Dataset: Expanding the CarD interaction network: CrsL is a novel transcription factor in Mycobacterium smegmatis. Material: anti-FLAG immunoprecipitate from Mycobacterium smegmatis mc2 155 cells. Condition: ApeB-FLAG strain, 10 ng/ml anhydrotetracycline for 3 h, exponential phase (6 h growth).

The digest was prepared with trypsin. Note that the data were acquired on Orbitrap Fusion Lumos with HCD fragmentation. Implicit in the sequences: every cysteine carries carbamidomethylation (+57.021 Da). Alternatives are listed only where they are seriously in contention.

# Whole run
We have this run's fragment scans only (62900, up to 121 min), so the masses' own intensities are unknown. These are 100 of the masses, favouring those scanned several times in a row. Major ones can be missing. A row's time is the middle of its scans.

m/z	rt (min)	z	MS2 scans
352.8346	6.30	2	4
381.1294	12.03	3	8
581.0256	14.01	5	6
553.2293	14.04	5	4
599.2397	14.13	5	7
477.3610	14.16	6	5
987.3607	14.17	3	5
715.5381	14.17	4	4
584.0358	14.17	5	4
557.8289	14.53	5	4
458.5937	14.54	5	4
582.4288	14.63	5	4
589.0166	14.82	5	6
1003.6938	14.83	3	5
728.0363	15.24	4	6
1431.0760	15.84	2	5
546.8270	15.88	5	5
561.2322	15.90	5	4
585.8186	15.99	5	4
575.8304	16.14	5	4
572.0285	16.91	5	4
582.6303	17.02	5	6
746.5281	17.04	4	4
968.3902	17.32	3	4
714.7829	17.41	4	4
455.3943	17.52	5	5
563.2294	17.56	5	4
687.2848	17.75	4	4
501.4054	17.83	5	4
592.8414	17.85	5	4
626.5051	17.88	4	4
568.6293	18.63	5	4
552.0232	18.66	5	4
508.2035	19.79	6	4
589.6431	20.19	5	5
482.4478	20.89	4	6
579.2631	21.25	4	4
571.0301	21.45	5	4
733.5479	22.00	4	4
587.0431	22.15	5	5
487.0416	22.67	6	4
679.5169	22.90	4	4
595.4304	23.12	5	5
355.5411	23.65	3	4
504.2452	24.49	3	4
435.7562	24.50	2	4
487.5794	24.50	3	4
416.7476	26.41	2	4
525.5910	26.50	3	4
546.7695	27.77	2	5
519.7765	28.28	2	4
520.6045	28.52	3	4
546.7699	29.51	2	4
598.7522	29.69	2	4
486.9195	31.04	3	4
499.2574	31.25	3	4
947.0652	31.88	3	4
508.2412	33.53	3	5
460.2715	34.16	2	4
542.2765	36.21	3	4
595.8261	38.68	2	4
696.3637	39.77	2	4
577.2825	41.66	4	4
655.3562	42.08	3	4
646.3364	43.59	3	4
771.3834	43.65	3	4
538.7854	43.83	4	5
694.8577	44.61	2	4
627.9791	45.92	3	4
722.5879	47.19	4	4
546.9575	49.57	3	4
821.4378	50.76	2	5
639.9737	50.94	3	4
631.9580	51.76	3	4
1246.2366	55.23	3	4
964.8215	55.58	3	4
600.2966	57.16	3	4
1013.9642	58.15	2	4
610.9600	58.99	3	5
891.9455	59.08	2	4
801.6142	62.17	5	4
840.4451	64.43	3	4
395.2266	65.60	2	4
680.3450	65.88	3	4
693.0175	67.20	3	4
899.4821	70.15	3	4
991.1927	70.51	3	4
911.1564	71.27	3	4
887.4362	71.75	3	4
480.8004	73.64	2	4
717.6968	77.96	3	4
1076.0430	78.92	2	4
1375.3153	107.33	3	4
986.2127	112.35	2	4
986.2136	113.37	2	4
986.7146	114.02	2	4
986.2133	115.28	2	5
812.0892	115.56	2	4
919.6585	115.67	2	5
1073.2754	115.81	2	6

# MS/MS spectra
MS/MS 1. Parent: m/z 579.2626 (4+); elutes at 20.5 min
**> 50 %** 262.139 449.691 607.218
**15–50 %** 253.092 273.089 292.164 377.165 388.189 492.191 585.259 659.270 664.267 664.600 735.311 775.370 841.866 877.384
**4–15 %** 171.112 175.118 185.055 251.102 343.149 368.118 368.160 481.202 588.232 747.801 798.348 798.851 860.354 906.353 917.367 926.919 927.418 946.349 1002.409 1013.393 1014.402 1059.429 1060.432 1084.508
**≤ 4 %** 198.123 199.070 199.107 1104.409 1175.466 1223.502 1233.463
Candidate: VAGSM(ox)VASGDMAHATHPNYPER
Match confidence: 0.90
Protein: Probable M18 family aminopeptidase 2 (apeB, I7FLC6)
Annotation:
* 171.112 = b2
* 175.118 = y1
* 388.189 = y6²⁺
* 585.259 = y16³⁺
* 775.370 = y6
* 798.348 = y14²⁺
* 798.851 = y14²⁺ iso1
* 841.866 = y15²⁺
* 877.384 = y16²⁺
* 926.919 = y17²⁺
* 927.418 = y17²⁺ iso1
* 1084.508 = y9

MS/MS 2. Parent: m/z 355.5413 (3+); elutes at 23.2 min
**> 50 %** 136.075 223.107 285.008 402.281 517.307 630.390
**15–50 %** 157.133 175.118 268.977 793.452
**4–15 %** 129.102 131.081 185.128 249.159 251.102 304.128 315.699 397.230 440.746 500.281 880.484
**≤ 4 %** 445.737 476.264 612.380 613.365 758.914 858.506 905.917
Candidate: LASYLDKVR
Match confidence: 0.99
Protein: Keratin, type I cytoskeletal 16 (KRT16, P08779, Homo sapiens) (or a close relative), a common contaminant
Annotation:
* 136.075 = imm. Y
* 157.133 = a2
* 175.118 = y1
* 185.128 = b2
* 223.107 = int(SY-CO)
* 251.102 = int(SY)
* 315.699 = y5²⁺
* 397.230 = y6²⁺
* 402.281 = y3
* 440.746 = y7²⁺
* 476.264 = y8²⁺
* 500.281 = y4-NH3
* 517.307 = y4
* 612.380 = y5-H2O
* 613.365 = y5-NH3
* 630.390 = y5
* 793.452 = y6
* 880.484 = y7

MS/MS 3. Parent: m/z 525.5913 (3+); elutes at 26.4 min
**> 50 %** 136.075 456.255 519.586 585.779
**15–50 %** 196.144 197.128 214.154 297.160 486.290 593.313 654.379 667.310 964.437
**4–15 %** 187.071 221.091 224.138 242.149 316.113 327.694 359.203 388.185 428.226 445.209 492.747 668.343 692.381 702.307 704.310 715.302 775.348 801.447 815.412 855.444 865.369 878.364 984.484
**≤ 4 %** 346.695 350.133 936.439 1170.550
Candidate: QLYGEEYVHPSPR
Match confidence: 0.99
Protein: DNA topoisomerase 1 (topA, A0R5D9)
Annotation:
* 136.075 = imm. Y
* 187.071 = int(GE)
* 214.154 = a2
* 221.091 = int(YG)
* 224.138 = b2-H2O
* 242.149 = b2
* 297.160 = y5²⁺
* 316.113 = int(GEE)
* 346.695 = y6²⁺
* 350.133 = int(YGE)
* 359.203 = y3
* 388.185 = b3-NH3
* 428.226 = y7²⁺
* 445.209 = b4-NH3
* 456.255 = y4
* 492.747 = y8²⁺
* 519.586 = parent-H2O³⁺
* 585.779 = y10²⁺
* 593.313 = y5
* 667.310 = y11²⁺
* 692.381 = y6
* 702.307 = b6-H2O
* 855.444 = y7
* 865.369 = b7-H2O
* 964.437 = b8-H2O
* 984.484 = y8
* 1170.550 = y10

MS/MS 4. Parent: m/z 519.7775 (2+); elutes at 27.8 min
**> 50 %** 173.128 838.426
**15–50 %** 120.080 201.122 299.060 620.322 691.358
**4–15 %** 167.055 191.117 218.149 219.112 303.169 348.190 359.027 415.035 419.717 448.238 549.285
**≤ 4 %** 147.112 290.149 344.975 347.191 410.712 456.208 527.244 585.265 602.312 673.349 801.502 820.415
Candidate: SLFAATTEAK
Match confidence: 0.99
Protein: UvrABC system protein A (uvrA, A0QYW4)
Annotation:
* 120.080 = imm. F
* 147.112 = y1
* 173.128 = a2
* 191.117 = int(FA-CO)
* 201.122 = b2
* 218.149 = y2
* 219.112 = int(FA)
* 290.149 = int(FAA)
* 347.191 = y3
* 348.190 = b3
* 410.712 = y8-H2O²⁺
* 419.717 = y8²⁺
* 448.238 = y4
* 549.285 = y5
* 602.312 = y6-H2O
* 620.322 = y6
* 673.349 = y7-H2O
* 691.358 = y7
* 820.415 = y8-H2O
* 838.426 = y8

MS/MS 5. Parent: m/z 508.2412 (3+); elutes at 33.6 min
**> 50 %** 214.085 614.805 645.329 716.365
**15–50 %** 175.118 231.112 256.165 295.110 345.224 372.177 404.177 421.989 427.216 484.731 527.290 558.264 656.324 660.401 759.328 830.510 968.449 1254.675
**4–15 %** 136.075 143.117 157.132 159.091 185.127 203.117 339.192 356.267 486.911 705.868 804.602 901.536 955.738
Candidate: FM(ox)IFDHAGNEVAR
Match confidence: 0.99
Protein: Glycerol kinase (glpK, I7FVN6)
Annotation:
* 175.118 = y1
* 231.112 = b2-CH4SO
* 295.110 = b2
* 345.224 = y3
* 404.177 = b6²⁺
* 427.216 = y8²⁺
* 484.731 = y9²⁺
* 486.911 = parent-CH4SO³⁺
* 558.264 = y10²⁺
* 614.805 = y11²⁺
* 645.329 = y6
* 716.365 = y7
* 968.449 = y9

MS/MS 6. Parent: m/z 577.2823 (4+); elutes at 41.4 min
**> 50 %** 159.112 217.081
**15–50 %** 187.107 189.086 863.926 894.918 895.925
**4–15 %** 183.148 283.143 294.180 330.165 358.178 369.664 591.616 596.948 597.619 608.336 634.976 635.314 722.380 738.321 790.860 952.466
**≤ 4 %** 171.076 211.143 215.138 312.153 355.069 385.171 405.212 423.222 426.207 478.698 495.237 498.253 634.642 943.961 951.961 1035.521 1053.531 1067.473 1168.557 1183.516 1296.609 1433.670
Candidate: SVSELPIM(ox)HQDW(diox)LNGKEFK
Match confidence: 0.85
Annotation:
* 159.112 = a2
* 183.148 = int(LP-CO)
* 187.107 = b2
* 189.086 = int(SE-CO)
* 211.143 = int(LP)
* 217.081 = int(SE)
* 294.180 = y2
* 312.153 = int(SEL-H2O)
* 330.165 = int(SEL)
* 358.178 = int(PIM(ox))
* 385.171 = b4-H2O
* 405.212 = y3-H2O
* 423.222 = y3
* 495.237 = int(PIM(ox)H)
* 498.253 = b5-H2O
* 597.619 = y14³⁺
* 608.336 = y5
* 635.314 = y15³⁺
* 722.380 = y6
* 738.321 = int(PIM(ox)HQD)
* 790.860 = y12²⁺
* 863.926 = y14-CH4SO²⁺
* 895.925 = y14²⁺
* 943.961 = y15-NH3²⁺
* 952.466 = y15²⁺
* 1035.521 = y8-H2O
* 1053.531 = y8
* 1168.557 = y9
* 1296.609 = y10
* 1433.670 = y11

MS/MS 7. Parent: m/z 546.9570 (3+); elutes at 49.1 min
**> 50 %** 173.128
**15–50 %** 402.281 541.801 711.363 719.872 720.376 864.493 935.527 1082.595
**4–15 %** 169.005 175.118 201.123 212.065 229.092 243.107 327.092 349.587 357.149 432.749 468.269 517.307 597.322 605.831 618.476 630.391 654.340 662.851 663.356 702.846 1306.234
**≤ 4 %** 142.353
Candidate: SLNNQFASFIDKVR
Match confidence: 0.99
Protein: Keratin, type II cytoskeletal 1 (KRT1, P04264, Homo sapiens) (or a close relative), a common contaminant
Annotation:
* 173.128 = a2
* 175.118 = y1
* 201.123 = b2
* 229.092 = int(NN)
* 243.107 = int(NQ)
* 357.149 = int(NNQ)
* 402.281 = y3
* 432.749 = y7²⁺
* 468.269 = y8²⁺
* 517.307 = y4
* 541.801 = y9²⁺
* 597.322 = y10-NH3²⁺
* 605.831 = y10²⁺
* 630.391 = y5
* 654.340 = y11-NH3²⁺
* 662.851 = y11²⁺
* 663.356 = y11²⁺ iso1
* 711.363 = y12-NH3²⁺
* 719.872 = y12²⁺
* 720.376 = y12²⁺ iso1
* 864.493 = y7
* 935.527 = y8
* 1082.595 = y9

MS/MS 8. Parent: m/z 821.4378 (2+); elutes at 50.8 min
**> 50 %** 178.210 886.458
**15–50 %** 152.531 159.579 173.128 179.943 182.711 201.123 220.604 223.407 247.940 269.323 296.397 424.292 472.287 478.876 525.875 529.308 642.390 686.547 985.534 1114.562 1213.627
Candidate: TVVEVEVDEIGPSLR
Match confidence: 0.99
Protein: Single-stranded DNA-binding protein (ssb, Q9AFI5)
Annotation:
* 173.128 = a2
* 201.123 = b2
* 472.287 = y4
* 529.308 = y5
* 642.390 = y6
* 886.458 = y8
* 985.534 = y9
* 1114.562 = y10
* 1213.627 = y11

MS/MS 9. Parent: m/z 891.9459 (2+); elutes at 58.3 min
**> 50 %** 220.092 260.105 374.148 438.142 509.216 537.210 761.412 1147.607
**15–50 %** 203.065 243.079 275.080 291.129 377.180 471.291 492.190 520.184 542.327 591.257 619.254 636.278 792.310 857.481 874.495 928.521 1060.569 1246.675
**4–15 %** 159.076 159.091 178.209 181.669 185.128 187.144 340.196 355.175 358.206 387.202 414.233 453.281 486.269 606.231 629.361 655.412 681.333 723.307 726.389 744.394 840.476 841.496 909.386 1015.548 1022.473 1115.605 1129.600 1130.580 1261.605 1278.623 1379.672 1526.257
Candidate: VCNYVSWIKQTIASN
Match confidence: 0.99
Protein: Serine protease 1 (PRSS1, P00760, Bos taurus), a common contaminant
Annotation:
* 159.076 = int(AS)
* 159.091 = imm. W
* 185.128 = int(IA)
* 203.065 = y2-NH3
* 220.092 = y2
* 260.105 = b2
* 275.080 = int(CN)
* 291.129 = y3
* 340.196 = int(KQT-H2O)
* 358.206 = int(KQT)
* 374.148 = b3
* 377.180 = int(NYV)
* 387.202 = int(SWI)
* 414.233 = int(QTIA)
* 438.142 = int(CNY)
* 471.291 = int(IKQT)
* 486.269 = int(VSWI)
* 509.216 = a4
* 520.184 = b4-NH3
* 537.210 = b4
* 619.254 = b5-NH3
* 636.278 = b5
* 681.333 = b11-H2O²⁺
* 723.307 = b6
* 761.412 = y7
* 874.495 = y8
* 909.386 = b7
* 1022.473 = b8
* 1060.569 = y9
* 1129.600 = y10-H2O
* 1130.580 = y10-NH3
* 1147.607 = y10
* 1246.675 = y11
* 1261.605 = b10-NH3
* 1278.623 = b10
* 1379.672 = b11

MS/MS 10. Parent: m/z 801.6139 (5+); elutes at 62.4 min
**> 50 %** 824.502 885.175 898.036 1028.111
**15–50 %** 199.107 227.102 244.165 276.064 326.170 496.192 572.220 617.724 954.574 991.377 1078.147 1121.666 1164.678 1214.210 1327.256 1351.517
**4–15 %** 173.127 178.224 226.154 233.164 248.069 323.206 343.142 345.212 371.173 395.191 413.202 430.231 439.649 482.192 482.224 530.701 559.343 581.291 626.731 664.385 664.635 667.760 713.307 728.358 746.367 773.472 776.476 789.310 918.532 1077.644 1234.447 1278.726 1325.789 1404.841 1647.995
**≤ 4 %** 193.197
Candidate: DCGCKPCICTVPEVSSVFIFPPKPKDVLTITLTPK
Match confidence: 0.99
Annotation:
* 199.107 = int(TP)
* 226.154 = y2-H2O
* 227.102 = int(PE)
* 244.165 = y2
* 248.069 = a2
* 276.064 = b2
* 323.206 = int(PPK)
* 326.170 = int(VPE)
* 345.212 = y3
* 371.173 = int(PCI)
* 413.202 = int(PEVS)
* 439.649 = b7²⁺
* 496.192 = b8²⁺
* 559.343 = y5
* 617.724 = b10-H2O²⁺
* 626.731 = b10²⁺
* 773.472 = y7
* 789.310 = b13²⁺
* 824.502 = y15²⁺
* 885.175 = y24³⁺
* 898.036 = y16²⁺
* 954.574 = y17²⁺
* 991.377 = b8
* 1028.111 = y18²⁺
* 1077.644 = y19²⁺
* 1078.147 = y19²⁺ iso1
* 1164.678 = y21²⁺
* 1214.210 = y22²⁺
* 1234.447 = b10-H2O
* 1278.726 = y23²⁺
* 1325.789 = y12
* 1327.256 = y24²⁺
* 1351.517 = b11
* 1647.995 = y15

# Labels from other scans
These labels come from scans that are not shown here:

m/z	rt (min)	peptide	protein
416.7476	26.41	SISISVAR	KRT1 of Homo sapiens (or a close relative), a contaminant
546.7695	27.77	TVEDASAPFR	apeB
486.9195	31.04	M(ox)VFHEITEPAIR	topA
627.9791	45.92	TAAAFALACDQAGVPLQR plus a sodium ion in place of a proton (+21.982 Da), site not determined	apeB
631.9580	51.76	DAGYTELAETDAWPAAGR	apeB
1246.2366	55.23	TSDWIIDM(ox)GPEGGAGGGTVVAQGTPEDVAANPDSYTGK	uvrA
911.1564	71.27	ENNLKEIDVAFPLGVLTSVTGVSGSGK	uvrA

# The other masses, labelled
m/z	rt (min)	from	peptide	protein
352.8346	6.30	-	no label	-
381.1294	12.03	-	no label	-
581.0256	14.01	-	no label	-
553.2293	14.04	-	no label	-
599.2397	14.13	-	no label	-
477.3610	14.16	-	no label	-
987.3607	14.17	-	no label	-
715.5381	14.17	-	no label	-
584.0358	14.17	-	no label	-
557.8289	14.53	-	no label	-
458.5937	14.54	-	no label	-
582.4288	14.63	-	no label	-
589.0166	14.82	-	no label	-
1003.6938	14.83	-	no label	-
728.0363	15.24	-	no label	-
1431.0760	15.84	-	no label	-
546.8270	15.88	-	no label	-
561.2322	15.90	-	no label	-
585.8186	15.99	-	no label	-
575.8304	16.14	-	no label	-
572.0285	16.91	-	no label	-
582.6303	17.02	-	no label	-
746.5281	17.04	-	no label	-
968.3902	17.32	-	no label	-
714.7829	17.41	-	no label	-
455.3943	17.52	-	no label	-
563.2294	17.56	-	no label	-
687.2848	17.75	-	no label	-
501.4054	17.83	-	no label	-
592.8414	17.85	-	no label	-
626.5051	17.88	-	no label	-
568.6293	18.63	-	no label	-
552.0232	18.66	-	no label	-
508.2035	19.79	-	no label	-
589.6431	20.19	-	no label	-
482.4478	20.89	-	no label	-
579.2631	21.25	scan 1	VAGSM(ox)VASGDMAHATHPNYPER	apeB
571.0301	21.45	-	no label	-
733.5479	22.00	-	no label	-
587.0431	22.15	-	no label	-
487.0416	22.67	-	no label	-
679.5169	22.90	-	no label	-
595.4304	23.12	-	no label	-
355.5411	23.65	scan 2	LASYLDKVR	KRT16 of Homo sapiens (or a close relative), a contaminant
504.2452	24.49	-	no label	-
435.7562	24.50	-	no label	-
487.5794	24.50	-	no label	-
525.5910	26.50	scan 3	QLYGEEYVHPSPR	topA
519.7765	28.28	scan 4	SLFAATTEAK	uvrA
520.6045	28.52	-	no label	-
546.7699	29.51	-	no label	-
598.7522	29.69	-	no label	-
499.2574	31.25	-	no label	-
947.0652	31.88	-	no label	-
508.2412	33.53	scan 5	FM(ox)IFDHAGNEVAR	glpK
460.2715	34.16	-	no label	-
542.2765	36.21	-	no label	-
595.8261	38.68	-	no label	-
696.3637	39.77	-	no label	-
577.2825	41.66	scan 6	SVSELPIM(ox)HQDW(diox)LNGKEFK	-
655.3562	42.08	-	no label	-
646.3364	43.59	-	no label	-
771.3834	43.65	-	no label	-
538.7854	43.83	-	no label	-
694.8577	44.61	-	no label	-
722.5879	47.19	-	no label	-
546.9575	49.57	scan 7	SLNNQFASFIDKVR	KRT1 of Homo sapiens (or a close relative), a contaminant
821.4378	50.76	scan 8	TVVEVEVDEIGPSLR	ssb
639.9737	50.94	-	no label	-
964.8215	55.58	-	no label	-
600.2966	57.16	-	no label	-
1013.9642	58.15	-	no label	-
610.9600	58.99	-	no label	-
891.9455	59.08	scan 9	VCNYVSWIKQTIASN	PRSS1 of Bos taurus, a contaminant
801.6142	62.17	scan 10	DCGCKPCICTVPEVSSVFIFPPKPKDVLTITLTPK	-
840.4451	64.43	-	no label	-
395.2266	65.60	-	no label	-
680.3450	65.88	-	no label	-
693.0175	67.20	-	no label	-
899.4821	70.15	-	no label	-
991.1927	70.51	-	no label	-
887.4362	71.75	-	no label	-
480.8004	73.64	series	probably an ethoxylated polymer, in a series with steps of C2H4O	-
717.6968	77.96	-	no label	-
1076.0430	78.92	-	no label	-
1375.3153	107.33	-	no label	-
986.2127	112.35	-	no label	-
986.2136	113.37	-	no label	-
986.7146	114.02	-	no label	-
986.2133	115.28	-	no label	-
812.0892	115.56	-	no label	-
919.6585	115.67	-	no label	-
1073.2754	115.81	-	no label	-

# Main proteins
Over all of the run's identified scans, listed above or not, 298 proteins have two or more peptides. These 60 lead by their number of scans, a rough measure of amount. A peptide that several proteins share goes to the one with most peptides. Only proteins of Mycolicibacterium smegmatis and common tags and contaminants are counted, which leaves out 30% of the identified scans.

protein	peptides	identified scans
Serine protease 1 (PRSS1, P00760, Bos taurus), a common contaminant	76	389
Probable M18 family aminopeptidase 2 (apeB, I7FLC6)	85	377
Fatty acid synthase (MSMEI_4637, I7GCU8)	169	269
UvrABC system protein A (uvrA, A0QYW4)	96	240
DNA-directed RNA polymerase subunit beta' (rpoC, A0QS66)	83	122
Keratin, type II cytoskeletal 1 (KRT1, P04264, Homo sapiens), a common contaminant	64	122
DNA topoisomerase 1 (topA, A0R5D9)	66	118
Keratin, type I cytoskeletal 9 (KRT9, P35527, Homo sapiens), a common contaminant	33	81
DNA-directed RNA polymerase subunit beta (rpoB, P60281)	59	76
Glycerol-3-phosphate dehydrogenase (MSMEG_6761, A0R730)	39	54
Keratin, type I cytoskeletal 10 (KRT10, P13645, Homo sapiens), a common contaminant	35	48
Polyketide synthase (pks, Q3L885)	38	40
ATP-dependent DNA helicase UvrD2 (MSMEG_1952, A0QTT0)	36	40
Geranylgeranyl reductase (MSMEI_0998, I7G7T9)	25	40
DNA-directed RNA polymerase subunit alpha (rpoA, A0QSL8)	22	37
Keratin, type I cytoskeletal 16 (KRT16, P08779, Homo sapiens), a common contaminant	27	36
Single-stranded DNA-binding protein (ssb, Q9AFI5)	11	36
Keratin, type II cytoskeletal 6A (KRT6A, P02538, Homo sapiens), a common contaminant	28	32
Keratin, type II cytoskeletal 2 epidermal (KRT2, P35908, Homo sapiens), a common contaminant	25	30
Glycerol kinase (glpK, I7FVN6)	20	30
Keratin, type I cytoskeletal 14 (KRT14, P02533, Homo sapiens), a common contaminant	18	24
Monooxygenase (MSMEG_1030, A0QR91)	21	23
DNA-binding protein HupB (hup, Q9ZHC5)	11	22
Isoleucine--tRNA ligase (ileS, A0QX46)	20	21
FAD dependent oxidoreductase (MSMEI_6299, I7FN36)	18	20
Small ribosomal subunit protein uS3 (rpsC, A0QSD7)	16	20
Linear gramicidin synthetase subunit D (mps2, Q3L891)	18	19
Signal peptide peptidase SppA, 67K type (sppA, A0QSH0)	16	19
Pre-mycofactocin synthase (mftD, A0QSB9)	10	19
Albumin (ALB, P02769, Bos taurus), a common contaminant	16	18
Hexapeptide transferase family protein (MSMEI_1024, I7FB24)	16	18
Galactofuranosyltransferase GlfT2 (glfT2, A0R628)	16	16
Keratin, type II cytoskeletal 5 (KRT5, P13647, Homo sapiens), a common contaminant	14	16
Elongation factor Tu (tuf, A0QS98)	12	16
Oxidoreductase (MSMEG_3663, A0QYH8)	15	15
Adenosylhomocysteinase (ahcY, A4ZHR8)	14	15
Polyketide synthase PKS13 (pks13, I7FMV0)	14	15
Acyl-CoA dehydrogenase (fadE23, I7G5N6)	14	15
Uncharacterized protein (MSMEI_1229, I7F7Z3)	13	14
S-adenosylmethionine synthase (metK, A0QWT3)	13	13
FAD-containing monooxygenase EthA (ethA, A0R665)	13	13
ATP-dependent RNA helicase DeaD (deaD, A0R2A4)	12	13
Holliday junction branch migration complex subunit RuvA (ruvA, A0QWH5)	11	13
LGFP repeat protein (MSMEG_2739, A0QVY4)	11	13
Delta(24)-sterol reductase (MSMEG_6283, A0R5R4)	11	13
Rmt4 (rmt4, Q2YHI1)	11	13
ATP synthase subunit alpha (atpA, A0R202)	12	12
ATP synthase subunit beta (atpD, A0R200)	12	12
Probable cell division protein WhiA (whiA, A0QWV9)	11	12
Transcription termination factor Rho (rho, I7G6F1)	11	12
UPF0182 protein MSMEG_1959/MSMEI_1915 (MSMEG_1959, A0QTT7)	11	11
Short-chain dehydrogenase/reductase SDR (MSMEI_4090, I7FPA9)	11	11
Small ribosomal subunit protein uS7 (rpsG, A0QS97)	9	11
Large ribosomal subunit protein bL12 (rplL, I7G5C1)	9	11
3-oxoacyl-(Acyl-carrier-protein) synthase 1 KasA (kasA, I7FPP0)	10	10
CRP-like cAMP-activated global transcriptional regulator (MSMEI_6029, I7GFH6)	10	10
Cytochrome bc1 complex Rieske iron-sulfur subunit (qcrA, I7GD61)	9	10
Glutamine--fructose-6-phosphate aminotransferase [isomerizing] (glmS, O68956)	9	9
Succinate dehydrogenase flavoprotein subunit (sdhA, I7FYK4)	9	9
D-3-phosphoglycerate dehydrogenase (serA, I7FJ29)	9	9